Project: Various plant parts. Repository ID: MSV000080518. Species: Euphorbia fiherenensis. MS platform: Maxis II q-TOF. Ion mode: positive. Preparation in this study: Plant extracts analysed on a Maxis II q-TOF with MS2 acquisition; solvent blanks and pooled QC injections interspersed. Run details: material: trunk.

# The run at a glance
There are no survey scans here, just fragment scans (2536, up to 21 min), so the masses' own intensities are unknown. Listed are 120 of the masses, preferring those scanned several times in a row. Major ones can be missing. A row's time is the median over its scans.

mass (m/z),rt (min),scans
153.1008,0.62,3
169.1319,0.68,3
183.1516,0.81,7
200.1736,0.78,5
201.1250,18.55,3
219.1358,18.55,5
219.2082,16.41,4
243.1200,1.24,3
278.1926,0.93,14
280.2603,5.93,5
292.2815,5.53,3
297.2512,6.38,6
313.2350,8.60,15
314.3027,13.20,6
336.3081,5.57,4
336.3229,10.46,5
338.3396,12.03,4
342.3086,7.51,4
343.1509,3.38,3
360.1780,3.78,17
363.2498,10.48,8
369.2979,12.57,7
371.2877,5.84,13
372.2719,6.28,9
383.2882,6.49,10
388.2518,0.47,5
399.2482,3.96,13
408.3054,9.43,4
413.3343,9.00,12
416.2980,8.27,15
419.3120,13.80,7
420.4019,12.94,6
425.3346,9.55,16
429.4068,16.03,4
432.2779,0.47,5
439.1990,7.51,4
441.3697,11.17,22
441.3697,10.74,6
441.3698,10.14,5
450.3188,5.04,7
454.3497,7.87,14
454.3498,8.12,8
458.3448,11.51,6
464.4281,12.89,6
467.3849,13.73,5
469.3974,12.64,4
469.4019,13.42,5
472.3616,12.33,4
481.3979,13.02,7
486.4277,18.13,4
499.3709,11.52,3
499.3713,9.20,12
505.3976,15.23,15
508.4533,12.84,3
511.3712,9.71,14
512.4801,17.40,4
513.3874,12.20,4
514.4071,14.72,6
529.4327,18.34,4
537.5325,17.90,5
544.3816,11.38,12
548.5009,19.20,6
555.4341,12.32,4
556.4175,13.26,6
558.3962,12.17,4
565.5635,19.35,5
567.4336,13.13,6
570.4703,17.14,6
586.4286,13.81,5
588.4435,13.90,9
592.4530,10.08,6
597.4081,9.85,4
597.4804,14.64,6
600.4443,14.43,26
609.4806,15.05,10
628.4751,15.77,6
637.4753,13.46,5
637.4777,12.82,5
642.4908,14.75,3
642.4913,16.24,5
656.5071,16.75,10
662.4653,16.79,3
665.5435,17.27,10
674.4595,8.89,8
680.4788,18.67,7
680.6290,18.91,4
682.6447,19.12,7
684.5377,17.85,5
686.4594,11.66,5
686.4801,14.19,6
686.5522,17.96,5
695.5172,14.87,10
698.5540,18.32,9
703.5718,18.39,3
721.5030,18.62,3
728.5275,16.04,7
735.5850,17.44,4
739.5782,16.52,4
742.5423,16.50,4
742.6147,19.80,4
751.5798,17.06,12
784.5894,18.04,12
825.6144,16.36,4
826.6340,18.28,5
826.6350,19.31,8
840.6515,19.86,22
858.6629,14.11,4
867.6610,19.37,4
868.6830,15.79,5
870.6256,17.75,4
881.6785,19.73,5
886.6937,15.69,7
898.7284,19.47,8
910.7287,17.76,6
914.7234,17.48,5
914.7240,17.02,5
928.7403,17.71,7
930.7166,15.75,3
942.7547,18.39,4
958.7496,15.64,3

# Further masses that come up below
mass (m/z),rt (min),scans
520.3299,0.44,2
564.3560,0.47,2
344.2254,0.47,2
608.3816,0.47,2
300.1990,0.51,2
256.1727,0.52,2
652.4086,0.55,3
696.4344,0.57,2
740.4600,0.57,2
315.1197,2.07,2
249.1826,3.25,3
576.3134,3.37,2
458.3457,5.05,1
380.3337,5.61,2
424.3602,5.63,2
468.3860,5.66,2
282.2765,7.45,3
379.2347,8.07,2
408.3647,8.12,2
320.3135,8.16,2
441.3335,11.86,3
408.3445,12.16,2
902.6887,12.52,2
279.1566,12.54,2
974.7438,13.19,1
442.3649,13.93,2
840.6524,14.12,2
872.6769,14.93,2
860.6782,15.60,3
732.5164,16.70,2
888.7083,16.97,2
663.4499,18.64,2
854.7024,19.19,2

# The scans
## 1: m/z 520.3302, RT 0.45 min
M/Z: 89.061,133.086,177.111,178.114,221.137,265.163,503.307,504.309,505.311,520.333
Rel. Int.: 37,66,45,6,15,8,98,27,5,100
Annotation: Neutral losses: NH3 to 503.307. Assigned ions: 503.307 C22H47O12+, 177.111 C8H17O4+, 133.086 C6H13O3+. [M+NH4]+ of C22H46O12, probably undecaethylene glycol, OCCOCCOCCOCCOCCOCCOCCOCCOCCOCCOCCO. Confidence 0.86. Class: Organooxygen compounds.
Candidates for C22H46O12 [M+NH4]+, with the chance of each: undecaethylene glycol, OCCOCCOCCOCCOCCOCCOCCOCCOCCOCCOCCO (86%); other (14%)

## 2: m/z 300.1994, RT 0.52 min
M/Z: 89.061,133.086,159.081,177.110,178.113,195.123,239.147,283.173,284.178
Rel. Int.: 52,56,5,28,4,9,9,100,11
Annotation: Best structure, with high confidence: Hexaethylene glycol, OCCOCCOCCOCCOCCOCCO (C12H26O7, [M+NH4]+). Confidence 0.94. Class: Organooxygen compounds.
Candidates for C12H26O7 [M+NH4]+, with the chance of each: Hexaethylene glycol, OCCOCCOCCOCCOCCOCCO (94%); other (6%)

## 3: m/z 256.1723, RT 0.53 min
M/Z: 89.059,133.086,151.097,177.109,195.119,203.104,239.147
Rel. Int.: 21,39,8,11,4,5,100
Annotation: Neutral losses: NH3 to 239.147. Fragment formulas: 239.147 C10H23O6+, 133.086 C6H13O3+. [M+NH4]+ of C10H22O6, probably pentaethylene glycol, OCCOCCOCCOCCOCCO. Confidence 0.89. Class: Organooxygen compounds.
Candidates for C10H22O6 [M+NH4]+, with the chance of each: pentaethylene glycol, OCCOCCOCCOCCOCCO (89%); other (11%)

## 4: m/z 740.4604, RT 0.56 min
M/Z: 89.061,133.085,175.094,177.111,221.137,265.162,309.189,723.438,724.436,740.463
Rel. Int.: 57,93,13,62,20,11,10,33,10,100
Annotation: Neutral losses: NH3 to 723.438. Assigned product ions: 177.111 C8H17O4+, 133.085 C6H13O3+, 89.061 C4H9O2+. [M+NH4]+ of C32H66O17; best candidate, uncertain: HO-PEG16-OH, OCCOCCOCCOCCOCCOCCOCCOCCOCCOCCOCCOCCOCCOCCOCCOCCO. Confidence 0.68. Class: Organooxygen compounds.
Candidates for C32H66O17 [M+NH4]+, with the chance of each: HO-PEG16-OH, OCCOCCOCCOCCOCCOCCOCCOCCOCCOCCOCCOCCOCCOCCOCCOCCO (68%); other (32%)

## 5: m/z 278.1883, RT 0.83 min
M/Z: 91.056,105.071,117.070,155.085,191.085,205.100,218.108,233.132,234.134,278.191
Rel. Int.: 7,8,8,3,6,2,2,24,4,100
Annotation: Neutral losses: C2H7N (dimethylamine or ethylamine) to 233.132. Diagnostic: 91.056 benzyl/tropylium. Putatively Amitriptyline (C20H23N, [M+H]+): CN(C)CCC=C1c2ccccc2CCc2ccccc21. Class: Benzenoids > Dibenzocycloheptenes.

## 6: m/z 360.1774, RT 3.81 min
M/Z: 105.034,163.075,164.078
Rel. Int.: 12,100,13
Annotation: [M+NH4]+ of C20H22O5; best candidate, uncertain: Di(propylene glycol) dibenzoate, CC(COCC(C)OC(=O)c1ccccc1)OC(=O)c1ccccc1. Confidence 0.63. Class: Benzene and substituted derivatives.
Candidates for C20H22O5 [M+NH4]+, with the chance of each: Di(propylene glycol) dibenzoate, CC(COCC(C)OC(=O)c1ccccc1)OC(=O)c1ccccc1 (63%); 2-(2-benzoyloxypropoxy)propyl benzoate, CC(COC(=O)c1ccccc1)OCC(C)OC(=O)c1ccccc1 (14%); 2-(1-benzoyloxypropan-2-yloxy)propyl benzoate, CC(COC(=O)c1ccccc1)OC(C)COC(=O)c1ccccc1 (6%); 3-(3-benzoyloxypropoxy)propyl benzoate, O=C(OCCCOCCCOC(=O)c1ccccc1)c1ccccc1 (4%); other (13%)

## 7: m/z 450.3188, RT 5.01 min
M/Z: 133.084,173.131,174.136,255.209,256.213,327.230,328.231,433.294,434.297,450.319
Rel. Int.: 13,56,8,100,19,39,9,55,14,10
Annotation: Neutral losses: NH3 to 433.294. Fragment formulas: 433.294 C26H41O5+, 255.209 C19H27+, 173.131 C13H17+. [M+NH4]+ of C26H40O5, probably CC(C)c1ccc2c(c1)CCC1C(C)(C(=O)OCCOCCOCCO)CCCC21C. Confidence 0.71. Class: Prenol lipids.
Candidates for C26H40O5 [M+NH4]+, with the chance of each: CC(C)c1ccc2c(c1)CCC1C(C)(C(=O)OCCOCCOCCO)CCCC21C (71%); other (29%)

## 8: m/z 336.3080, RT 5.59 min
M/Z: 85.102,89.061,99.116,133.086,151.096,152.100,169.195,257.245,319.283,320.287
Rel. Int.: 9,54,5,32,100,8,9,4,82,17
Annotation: Neutral losses: NH3 to 319.283. Likely Triethylene Glycol Monododecyl Ether, CCCCCCCCCCCCOCCOCCOCCO or a close isomer (C18H38O4, [M+NH4]+). Confidence 0.70. Class: Organooxygen compounds.

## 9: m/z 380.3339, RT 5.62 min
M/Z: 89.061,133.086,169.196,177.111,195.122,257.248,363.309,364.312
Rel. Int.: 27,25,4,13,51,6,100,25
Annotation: Neutral losses: NH3 to 363.309. Fragment formulas: 363.309 C20H43O5+, 195.122 C8H19O5+, 169.196 C12H25+. [M+NH4]+ of C20H42O5; a weak lead is 3,6,9,12-Tetraoxatetracosan-1-ol, CCCCCCCCCCCCOCCOCCOCCOCCO or something close to it. Confidence 0.59. Class: Organooxygen compounds.

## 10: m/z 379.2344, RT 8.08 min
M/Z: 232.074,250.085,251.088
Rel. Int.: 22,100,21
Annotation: [M+NH4]+ of C24H27NO2: Octocrylene, CCCCC(CC)COC(=O)C(C#N)=C(c1ccccc1)c1ccccc1, or an isomer much like it. Confidence 0.94. Class: Benzene and substituted derivatives.
Candidates for C24H27NO2 [M+NH4]+, with the chance of each: Octocrylene, CCCCC(CC)COC(=O)C(C#N)=C(c1ccccc1)c1ccccc1 (45%); other (55%)

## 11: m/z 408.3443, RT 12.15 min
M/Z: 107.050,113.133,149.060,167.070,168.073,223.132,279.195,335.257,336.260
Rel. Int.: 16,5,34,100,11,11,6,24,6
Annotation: Fragments: 335.257 C21H35O3+, 279.195 C17H27O3+, 223.132 C13H19O3+, 167.070 C9H11O3+, 149.060 C9H9O2+, 107.050 C7H7O+. Likely Octyl-3,5-di-tert-butyl-4-hydroxyhydrocinnamate, CCCCCCCCOC(=O)CCc1cc(C(C)(C)C)c(O)c(C(C)(C)C)c1 or a close isomer (C25H42O3, [M+NH4]+). Confidence 0.80.
Candidates for C25H42O3 [M+NH4]+, with the chance of each: Octyl-3,5-di-tert-butyl-4-hydroxyhydrocinnamate, CCCCCCCCOC(=O)CCc1cc(C(C)(C)C)c(O)c(C(C)(C)C)c1 (31%); 2-ethylhexyl 3-(3,5-ditert-butyl-4-hydroxyphenyl)propanoate, CCCCC(CC)COC(=O)CCc1cc(C(C)(C)C)c(O)c(C(C)(C)C)c1 (9%); CC(C)CCCCCOC(=O)CCc1cc(C(C)(C)C)c(O)c(C(C)(C)C)c1 (3%); other (57%)

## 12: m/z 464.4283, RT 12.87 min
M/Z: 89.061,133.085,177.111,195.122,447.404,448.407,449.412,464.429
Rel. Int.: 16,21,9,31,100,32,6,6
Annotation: Neutral losses: NH3 to 447.404. Peaks explained: 447.404 C26H55O5+, 195.122 C8H19O5+. [M+NH4]+ of C26H54O5; a weak lead is 2-[2-[2-(2-octadecoxyethoxy)ethoxy]ethoxy]ethanol, CCCCCCCCCCCCCCCCCCOCCOCCOCCOCCO or something close to it. Confidence 0.56. Class: Organooxygen compounds.

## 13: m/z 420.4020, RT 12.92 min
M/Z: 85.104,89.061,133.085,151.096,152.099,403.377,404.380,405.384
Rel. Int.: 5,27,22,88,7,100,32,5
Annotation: Neutral losses: NH3 to 403.377. Peaks explained: 403.377 C24H51O4+, 151.096 C6H15O4+. [M+NH4]+ of C24H50O4; a weak lead is 2-[2-(2-octadecoxyethoxy)ethoxy]ethanol, CCCCCCCCCCCCCCCCCCOCCOCCOCCO or something close to it. Confidence 0.51.

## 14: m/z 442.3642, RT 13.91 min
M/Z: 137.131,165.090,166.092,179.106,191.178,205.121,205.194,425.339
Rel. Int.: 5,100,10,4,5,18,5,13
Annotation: Neutral losses: NH3 to 425.339. Fragment formulas: 205.121 C13H17O2+, 165.090 C10H13O2+. [M+NH4]+ of C29H44O2; a weak lead is alpha-Tocotrienol, CC(C)=CCCC(C)=CCCC(C)=CCCC1(C)CCc2c(C)c(O)c(C)c(C)c2O1 or something close to it. Confidence 0.52. Class: Prenol lipids.
Candidates for C29H44O2 [M+NH4]+, with the chance of each: alpha-Tocotrienol, CC(C)=CCCC(C)=CCCC(C)=CCCC1(C)CCc2c(C)c(O)c(C)c(C)c2O1 (48%); COc1cc2c(c(C)c1C)OC(C)(CCC=C(C)CCC=C(C)CCC=C(C)C)CC2 (3%); other (49%)

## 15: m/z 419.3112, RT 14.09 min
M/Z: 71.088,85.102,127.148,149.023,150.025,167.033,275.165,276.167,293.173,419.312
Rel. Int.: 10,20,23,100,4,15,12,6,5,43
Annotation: Assigned product ions: 149.023 C8H5O3+, 127.148 C9H19+. Likely Diisononyl phthalate, CC(C)CCCCCCOC(=O)c1ccccc1C(=O)OCCCCCCC(C)C or a close isomer (C26H42O4, [M+H]+). Confidence 0.85. Class: Benzene and substituted derivatives.
Candidates for C26H42O4 [M+H]+, with the chance of each: Diisononyl phthalate, CC(C)CCCCCCOC(=O)c1ccccc1C(=O)OCCCCCCC(C)C (37%); Bis(3,5,5-trimethylhexyl) phthalate, CC(CCOC(=O)c1ccccc1C(=O)OCCC(C)CC(C)(C)C)CC(C)(C)C (8%); other (55%)

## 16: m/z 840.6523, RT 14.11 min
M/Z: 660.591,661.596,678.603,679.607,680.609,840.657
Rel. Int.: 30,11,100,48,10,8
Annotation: Neutral losses: C6H10O5 to 678.603, C6H12O6 to 660.591. Assigned ions: 678.603 C42H80NO5+, 660.591 C42H78NO4+. Likely the lipid HexCer 42:3;O4 (C48H89NO10, [M+H]+). Confidence 0.81.

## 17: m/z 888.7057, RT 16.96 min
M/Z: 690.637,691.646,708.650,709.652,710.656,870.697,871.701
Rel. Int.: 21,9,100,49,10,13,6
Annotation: Neutral losses: H2O to 870.697. Peaks explained: 870.697 C50H96NO10+, 708.650 C44H86NO5+, 690.637 C44H84NO4+. Likely the lipid HexCer 44:1;O5 (C50H97NO11, [M+H]+). Confidence 0.81.

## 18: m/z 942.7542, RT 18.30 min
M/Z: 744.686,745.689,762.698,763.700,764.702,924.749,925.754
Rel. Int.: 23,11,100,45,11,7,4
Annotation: Assigned ions: 762.698 C48H92NO5+, 744.686 C48H90NO4+. Tentatively the lipid HexCer 48:2;O5 (C54H103NO11, [M+H]+). Confidence 0.72.

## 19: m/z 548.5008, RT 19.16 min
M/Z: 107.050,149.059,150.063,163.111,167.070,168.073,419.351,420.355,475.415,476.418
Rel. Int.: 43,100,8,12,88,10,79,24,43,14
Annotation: Fragments: 419.351 C27H47O3+, 167.070 C9H11O3+, 149.059 C9H9O2+. Likely Irganox 1076, CCCCCCCCCCCCCCCCCCOC(=O)CCc1cc(C(C)(C)C)c(O)c(C(C)(C)C)c1 or a close isomer (C35H62O3, [M+NH4]+). Confidence 0.72. Class: Fatty Acyls.

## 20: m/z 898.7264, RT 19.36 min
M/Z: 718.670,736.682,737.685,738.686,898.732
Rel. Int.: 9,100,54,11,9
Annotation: Assigned ions: 737.685 C50H89O3+, 736.682 C46H90NO5+, 718.670 C46H88NO4+. Tentatively the lipid HexCer 46:2;O4 (C52H99NO10, [M+H]+). Confidence 0.50.

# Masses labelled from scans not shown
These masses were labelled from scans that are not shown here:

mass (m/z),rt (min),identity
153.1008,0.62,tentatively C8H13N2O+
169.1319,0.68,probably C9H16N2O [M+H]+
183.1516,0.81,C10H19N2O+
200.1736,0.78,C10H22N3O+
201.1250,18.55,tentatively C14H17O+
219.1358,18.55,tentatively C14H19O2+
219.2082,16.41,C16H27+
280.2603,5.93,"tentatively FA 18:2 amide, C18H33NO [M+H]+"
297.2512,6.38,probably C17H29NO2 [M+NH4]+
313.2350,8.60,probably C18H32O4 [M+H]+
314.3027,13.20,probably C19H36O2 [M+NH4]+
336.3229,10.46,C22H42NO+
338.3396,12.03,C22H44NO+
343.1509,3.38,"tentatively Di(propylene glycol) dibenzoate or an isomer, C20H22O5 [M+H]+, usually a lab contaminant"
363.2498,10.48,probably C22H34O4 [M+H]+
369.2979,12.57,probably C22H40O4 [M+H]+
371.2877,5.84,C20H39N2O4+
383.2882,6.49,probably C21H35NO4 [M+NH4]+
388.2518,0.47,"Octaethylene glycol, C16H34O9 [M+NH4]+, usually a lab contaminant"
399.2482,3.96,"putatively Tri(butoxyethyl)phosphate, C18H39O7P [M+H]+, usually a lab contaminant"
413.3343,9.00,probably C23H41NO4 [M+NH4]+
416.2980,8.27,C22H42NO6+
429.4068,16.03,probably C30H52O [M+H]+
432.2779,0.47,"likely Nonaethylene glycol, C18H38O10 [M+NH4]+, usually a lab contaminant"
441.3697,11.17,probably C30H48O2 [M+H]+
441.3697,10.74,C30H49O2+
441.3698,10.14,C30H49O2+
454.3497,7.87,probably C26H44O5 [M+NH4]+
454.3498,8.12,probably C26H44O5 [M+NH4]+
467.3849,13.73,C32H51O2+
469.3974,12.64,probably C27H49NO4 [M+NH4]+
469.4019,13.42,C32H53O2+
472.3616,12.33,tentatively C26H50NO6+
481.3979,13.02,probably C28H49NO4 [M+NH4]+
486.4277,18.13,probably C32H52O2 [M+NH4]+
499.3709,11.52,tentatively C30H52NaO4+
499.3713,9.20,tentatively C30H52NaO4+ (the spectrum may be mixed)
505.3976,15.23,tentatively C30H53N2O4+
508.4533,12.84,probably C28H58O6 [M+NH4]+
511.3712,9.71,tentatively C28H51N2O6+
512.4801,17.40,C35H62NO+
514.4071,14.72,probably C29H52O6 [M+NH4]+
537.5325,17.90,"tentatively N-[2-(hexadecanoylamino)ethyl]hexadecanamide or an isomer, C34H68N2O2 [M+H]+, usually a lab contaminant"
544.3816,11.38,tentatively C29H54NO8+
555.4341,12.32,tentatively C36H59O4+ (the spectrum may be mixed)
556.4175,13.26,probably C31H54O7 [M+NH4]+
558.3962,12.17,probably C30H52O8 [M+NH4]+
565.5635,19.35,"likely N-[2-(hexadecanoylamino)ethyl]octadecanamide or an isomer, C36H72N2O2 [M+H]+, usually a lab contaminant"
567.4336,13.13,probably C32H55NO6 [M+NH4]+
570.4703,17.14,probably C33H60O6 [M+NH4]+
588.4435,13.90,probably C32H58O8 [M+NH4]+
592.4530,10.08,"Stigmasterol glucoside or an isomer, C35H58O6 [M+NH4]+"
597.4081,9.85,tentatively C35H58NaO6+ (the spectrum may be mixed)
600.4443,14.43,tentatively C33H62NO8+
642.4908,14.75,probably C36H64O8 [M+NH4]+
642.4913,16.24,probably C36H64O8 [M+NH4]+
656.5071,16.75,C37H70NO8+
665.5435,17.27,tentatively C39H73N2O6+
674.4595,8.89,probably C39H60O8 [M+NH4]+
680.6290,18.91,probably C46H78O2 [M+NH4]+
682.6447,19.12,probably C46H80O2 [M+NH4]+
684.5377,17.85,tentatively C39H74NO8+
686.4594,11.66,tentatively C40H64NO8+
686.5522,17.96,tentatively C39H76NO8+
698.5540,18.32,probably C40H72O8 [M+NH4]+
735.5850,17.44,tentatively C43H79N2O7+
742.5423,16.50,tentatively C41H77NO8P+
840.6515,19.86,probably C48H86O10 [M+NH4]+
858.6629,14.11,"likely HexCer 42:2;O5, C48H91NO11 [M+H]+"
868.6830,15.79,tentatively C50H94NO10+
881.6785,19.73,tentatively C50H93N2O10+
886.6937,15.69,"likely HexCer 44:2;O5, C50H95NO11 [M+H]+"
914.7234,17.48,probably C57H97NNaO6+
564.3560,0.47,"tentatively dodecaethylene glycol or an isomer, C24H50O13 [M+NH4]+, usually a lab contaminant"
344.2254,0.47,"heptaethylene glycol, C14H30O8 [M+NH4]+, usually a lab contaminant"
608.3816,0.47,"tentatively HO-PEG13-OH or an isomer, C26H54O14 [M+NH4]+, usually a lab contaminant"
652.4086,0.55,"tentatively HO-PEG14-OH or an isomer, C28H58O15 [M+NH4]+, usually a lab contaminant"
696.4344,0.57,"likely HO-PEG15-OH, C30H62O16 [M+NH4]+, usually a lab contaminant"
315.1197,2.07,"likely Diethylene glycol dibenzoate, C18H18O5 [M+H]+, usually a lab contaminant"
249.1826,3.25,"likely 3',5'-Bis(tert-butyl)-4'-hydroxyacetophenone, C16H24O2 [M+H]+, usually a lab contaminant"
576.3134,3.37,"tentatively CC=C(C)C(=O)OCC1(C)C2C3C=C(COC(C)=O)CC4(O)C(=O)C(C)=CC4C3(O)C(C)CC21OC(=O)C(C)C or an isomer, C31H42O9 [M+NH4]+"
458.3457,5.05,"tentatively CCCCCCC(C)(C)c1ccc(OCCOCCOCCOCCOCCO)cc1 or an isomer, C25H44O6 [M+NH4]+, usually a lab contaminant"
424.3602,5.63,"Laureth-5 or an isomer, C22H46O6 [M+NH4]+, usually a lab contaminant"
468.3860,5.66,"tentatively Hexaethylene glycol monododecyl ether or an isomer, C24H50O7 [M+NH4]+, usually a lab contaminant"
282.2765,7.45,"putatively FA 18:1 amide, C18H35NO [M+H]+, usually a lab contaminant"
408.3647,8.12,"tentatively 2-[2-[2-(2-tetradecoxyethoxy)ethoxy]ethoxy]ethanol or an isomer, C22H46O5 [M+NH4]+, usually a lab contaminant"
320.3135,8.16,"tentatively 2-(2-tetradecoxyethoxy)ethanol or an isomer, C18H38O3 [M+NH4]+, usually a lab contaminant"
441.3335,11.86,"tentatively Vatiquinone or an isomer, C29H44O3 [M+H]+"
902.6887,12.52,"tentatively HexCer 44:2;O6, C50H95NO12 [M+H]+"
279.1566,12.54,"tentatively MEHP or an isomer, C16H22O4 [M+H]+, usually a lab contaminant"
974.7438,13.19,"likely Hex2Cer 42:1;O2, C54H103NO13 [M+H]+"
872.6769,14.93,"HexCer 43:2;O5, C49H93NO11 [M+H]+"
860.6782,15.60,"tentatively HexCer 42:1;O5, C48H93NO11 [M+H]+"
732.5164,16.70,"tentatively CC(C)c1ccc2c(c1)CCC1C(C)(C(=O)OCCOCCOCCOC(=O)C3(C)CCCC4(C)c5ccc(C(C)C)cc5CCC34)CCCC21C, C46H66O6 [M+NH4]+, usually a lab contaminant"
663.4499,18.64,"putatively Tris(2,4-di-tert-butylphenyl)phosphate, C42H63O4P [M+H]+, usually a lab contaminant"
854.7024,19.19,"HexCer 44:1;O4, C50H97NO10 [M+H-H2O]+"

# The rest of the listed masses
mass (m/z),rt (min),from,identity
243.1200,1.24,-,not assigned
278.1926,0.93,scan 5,"putatively Amitriptyline, C20H23N [M+H]+"
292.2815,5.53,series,"likely an ethoxylated polymer, in a series with steps of C2H4O"
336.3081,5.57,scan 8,"likely Triethylene Glycol Monododecyl Ether or an isomer, C18H38O4 [M+NH4]+, usually a lab contaminant"
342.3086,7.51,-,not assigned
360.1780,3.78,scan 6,"tentatively Di(propylene glycol) dibenzoate, C20H22O5 [M+NH4]+, usually a lab contaminant"
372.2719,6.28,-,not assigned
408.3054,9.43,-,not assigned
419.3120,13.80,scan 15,"likely Diisononyl phthalate or an isomer, C26H42O4 [M+H]+, usually a lab contaminant"
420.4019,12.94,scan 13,"tentatively 2-[2-(2-octadecoxyethoxy)ethoxy]ethanol or an isomer, C24H50O4 [M+NH4]+, usually a lab contaminant"
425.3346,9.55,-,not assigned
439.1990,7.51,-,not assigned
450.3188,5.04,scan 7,"likely CC(C)c1ccc2c(c1)CCC1C(C)(C(=O)OCCOCCOCCO)CCCC21C, C26H40O5 [M+NH4]+, usually a lab contaminant"
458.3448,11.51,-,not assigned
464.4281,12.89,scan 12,"tentatively 2-[2-[2-(2-octadecoxyethoxy)ethoxy]ethoxy]ethanol or an isomer, C26H54O5 [M+NH4]+, usually a lab contaminant"
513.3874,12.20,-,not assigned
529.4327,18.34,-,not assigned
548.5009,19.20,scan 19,"likely Irganox 1076 or an isomer, C35H62O3 [M+NH4]+, usually a lab contaminant"
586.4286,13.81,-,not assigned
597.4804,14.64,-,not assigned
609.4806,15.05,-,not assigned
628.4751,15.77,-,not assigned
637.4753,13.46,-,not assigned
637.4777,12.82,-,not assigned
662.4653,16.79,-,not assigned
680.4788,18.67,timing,"probably [M+NH4]+ of the molecule that gives 663.4499 (putatively Tris(2,4-di-tert-butylphenyl)phosphate), usually a lab contaminant"
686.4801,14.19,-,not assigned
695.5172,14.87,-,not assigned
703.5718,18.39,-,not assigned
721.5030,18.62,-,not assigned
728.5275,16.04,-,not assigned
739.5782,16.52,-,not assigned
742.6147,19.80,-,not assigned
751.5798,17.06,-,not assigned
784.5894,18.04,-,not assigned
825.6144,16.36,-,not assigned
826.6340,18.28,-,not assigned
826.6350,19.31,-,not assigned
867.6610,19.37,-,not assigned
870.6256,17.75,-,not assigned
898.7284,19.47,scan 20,"tentatively HexCer 46:2;O4, C52H99NO10 [M+H]+"
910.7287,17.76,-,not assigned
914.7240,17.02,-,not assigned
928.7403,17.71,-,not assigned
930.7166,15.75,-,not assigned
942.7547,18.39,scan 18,"tentatively HexCer 48:2;O5, C54H103NO11 [M+H]+"
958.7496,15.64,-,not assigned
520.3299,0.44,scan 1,"likely undecaethylene glycol, C22H46O12 [M+NH4]+, usually a lab contaminant"
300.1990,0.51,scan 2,"Hexaethylene glycol, C12H26O7 [M+NH4]+, usually a lab contaminant"
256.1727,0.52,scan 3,"likely pentaethylene glycol, C10H22O6 [M+NH4]+, usually a lab contaminant"
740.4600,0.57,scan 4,"tentatively HO-PEG16-OH, C32H66O17 [M+NH4]+, usually a lab contaminant"
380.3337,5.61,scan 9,"tentatively 3,6,9,12-Tetraoxatetracosan-1-ol or an isomer, C20H42O5 [M+NH4]+, usually a lab contaminant"
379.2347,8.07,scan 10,"Octocrylene or an isomer, C24H27NO2 [M+NH4]+, usually a lab contaminant"
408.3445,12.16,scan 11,"likely Octyl-3,5-di-tert-butyl-4-hydroxyhydrocinnamate or an isomer, C25H42O3 [M+NH4]+, usually a lab contaminant"
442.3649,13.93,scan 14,"tentatively alpha-Tocotrienol or an isomer, C29H44O2 [M+NH4]+"
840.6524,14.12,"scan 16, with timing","likely HexCer 42:3;O4, C48H89NO10 [M+H]+, though it may just be [M+H-H2O]+ of the molecule that gives 858.6629 (likely HexCer 42:2;O5)"
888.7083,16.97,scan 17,"likely HexCer 44:1;O5, C50H97NO11 [M+H]+"

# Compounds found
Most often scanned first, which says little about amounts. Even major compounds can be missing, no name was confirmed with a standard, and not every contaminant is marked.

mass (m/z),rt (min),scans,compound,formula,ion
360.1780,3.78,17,"tentatively Di(propylene glycol) dibenzoate, usually a lab contaminant",C20H22O5,[M+NH4]+
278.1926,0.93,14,putatively Amitriptyline,C20H23N,[M+H]+
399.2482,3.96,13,"putatively Tri(butoxyethyl)phosphate, usually a lab contaminant",C18H39O7P,[M+H]+
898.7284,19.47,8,tentatively HexCer 46:2;O4,C52H99NO10,[M+H]+
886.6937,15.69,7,likely HexCer 44:2;O5,C50H95NO11,[M+H]+
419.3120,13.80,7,"likely Diisononyl phthalate or an isomer, usually a lab contaminant",C26H42O4,[M+H]+
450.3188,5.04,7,"likely CC(C)c1ccc2c(c1)CCC1C(C)(C(=O)OCCOCCOCCO)CCCC21C, usually a lab contaminant",C26H40O5,[M+NH4]+
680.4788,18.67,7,"putatively Tris(2,4-di-tert-butylphenyl)phosphate, usually a lab contaminant",C42H63O4P,probably [M+NH4]+
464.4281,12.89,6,"tentatively 2-[2-[2-(2-octadecoxyethoxy)ethoxy]ethoxy]ethanol or an isomer, usually a lab contaminant",C26H54O5,[M+NH4]+
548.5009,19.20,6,"likely Irganox 1076 or an isomer, usually a lab contaminant",C35H62O3,[M+NH4]+
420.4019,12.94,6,"tentatively 2-[2-(2-octadecoxyethoxy)ethoxy]ethanol or an isomer, usually a lab contaminant",C24H50O4,[M+NH4]+
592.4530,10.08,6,Stigmasterol glucoside or an isomer,C35H58O6,[M+NH4]+
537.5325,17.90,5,"tentatively N-[2-(hexadecanoylamino)ethyl]hexadecanamide or an isomer, usually a lab contaminant",C34H68N2O2,[M+H]+
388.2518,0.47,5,"Octaethylene glycol, usually a lab contaminant",C16H34O9,[M+NH4]+
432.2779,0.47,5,"likely Nonaethylene glycol, usually a lab contaminant",C18H38O10,[M+NH4]+
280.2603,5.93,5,tentatively FA 18:2 amide,C18H33NO,[M+H]+
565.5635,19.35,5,"likely N-[2-(hexadecanoylamino)ethyl]octadecanamide or an isomer, usually a lab contaminant",C36H72N2O2,[M+H]+
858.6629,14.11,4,likely HexCer 42:2;O5,C48H91NO11,[M+H]+
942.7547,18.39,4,tentatively HexCer 48:2;O5,C54H103NO11,[M+H]+
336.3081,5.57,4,"likely Triethylene Glycol Monododecyl Ether or an isomer, usually a lab contaminant",C18H38O4,[M+NH4]+
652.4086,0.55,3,"tentatively HO-PEG14-OH or an isomer, usually a lab contaminant",C28H58O15,[M+NH4]+
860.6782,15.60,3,tentatively HexCer 42:1;O5,C48H93NO11,[M+H]+
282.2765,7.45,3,"putatively FA 18:1 amide, usually a lab contaminant",C18H35NO,[M+H]+
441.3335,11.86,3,tentatively Vatiquinone or an isomer,C29H44O3,[M+H]+
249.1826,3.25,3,"likely 3',5'-Bis(tert-butyl)-4'-hydroxyacetophenone, usually a lab contaminant",C16H24O2,[M+H]+
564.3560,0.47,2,"tentatively dodecaethylene glycol or an isomer, usually a lab contaminant",C24H50O13,[M+NH4]+
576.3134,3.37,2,tentatively CC=C(C)C(=O)OCC1(C)C2C3C=C(COC(C)=O)CC4(O)C(=O)C(C)=CC4C3(O)C(C)CC21OC(=O)C(C)C or an isomer,C31H42O9,[M+NH4]+
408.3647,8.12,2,"tentatively 2-[2-[2-(2-tetradecoxyethoxy)ethoxy]ethoxy]ethanol or an isomer, usually a lab contaminant",C22H46O5,[M+NH4]+
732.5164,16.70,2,"tentatively CC(C)c1ccc2c(c1)CCC1C(C)(C(=O)OCCOCCOCCOC(=O)C3(C)CCCC4(C)c5ccc(C(C)C)cc5CCC34)CCCC21C, usually a lab contaminant",C46H66O6,[M+NH4]+
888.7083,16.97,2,likely HexCer 44:1;O5,C50H97NO11,[M+H]+
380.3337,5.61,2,"tentatively 3,6,9,12-Tetraoxatetracosan-1-ol or an isomer, usually a lab contaminant",C20H42O5,[M+NH4]+
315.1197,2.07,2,"likely Diethylene glycol dibenzoate, usually a lab contaminant",C18H18O5,[M+H]+
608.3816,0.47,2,"tentatively HO-PEG13-OH or an isomer, usually a lab contaminant",C26H54O14,[M+NH4]+
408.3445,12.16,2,"likely Octyl-3,5-di-tert-butyl-4-hydroxyhydrocinnamate or an isomer, usually a lab contaminant",C25H42O3,[M+NH4]+
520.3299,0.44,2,"likely undecaethylene glycol, usually a lab contaminant",C22H46O12,[M+NH4]+
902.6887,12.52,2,tentatively HexCer 44:2;O6,C50H95NO12,[M+H]+
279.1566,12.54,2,"tentatively MEHP or an isomer, usually a lab contaminant",C16H22O4,[M+H]+
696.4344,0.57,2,"likely HO-PEG15-OH, usually a lab contaminant",C30H62O16,[M+NH4]+
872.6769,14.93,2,HexCer 43:2;O5,C49H93NO11,[M+H]+
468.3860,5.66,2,"tentatively Hexaethylene glycol monododecyl ether or an isomer, usually a lab contaminant",C24H50O7,[M+NH4]+
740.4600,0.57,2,"tentatively HO-PEG16-OH, usually a lab contaminant",C32H66O17,[M+NH4]+
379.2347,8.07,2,"Octocrylene or an isomer, usually a lab contaminant",C24H27NO2,[M+NH4]+
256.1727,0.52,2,"likely pentaethylene glycol, usually a lab contaminant",C10H22O6,[M+NH4]+
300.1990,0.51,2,"Hexaethylene glycol, usually a lab contaminant",C12H26O7,[M+NH4]+
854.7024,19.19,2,HexCer 44:1;O4,C50H97NO10,[M+H-H2O]+
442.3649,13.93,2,tentatively alpha-Tocotrienol or an isomer,C29H44O2,[M+NH4]+
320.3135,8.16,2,"tentatively 2-(2-tetradecoxyethoxy)ethanol or an isomer, usually a lab contaminant",C18H38O3,[M+NH4]+
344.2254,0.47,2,"heptaethylene glycol, usually a lab contaminant",C14H30O8,[M+NH4]+
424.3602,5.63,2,"Laureth-5 or an isomer, usually a lab contaminant",C22H46O6,[M+NH4]+
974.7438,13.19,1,likely Hex2Cer 42:1;O2,C54H103NO13,[M+H]+
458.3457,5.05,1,"tentatively CCCCCCC(C)(C)c1ccc(OCCOCCOCCOCCOCCO)cc1 or an isomer, usually a lab contaminant",C25H44O6,[M+NH4]+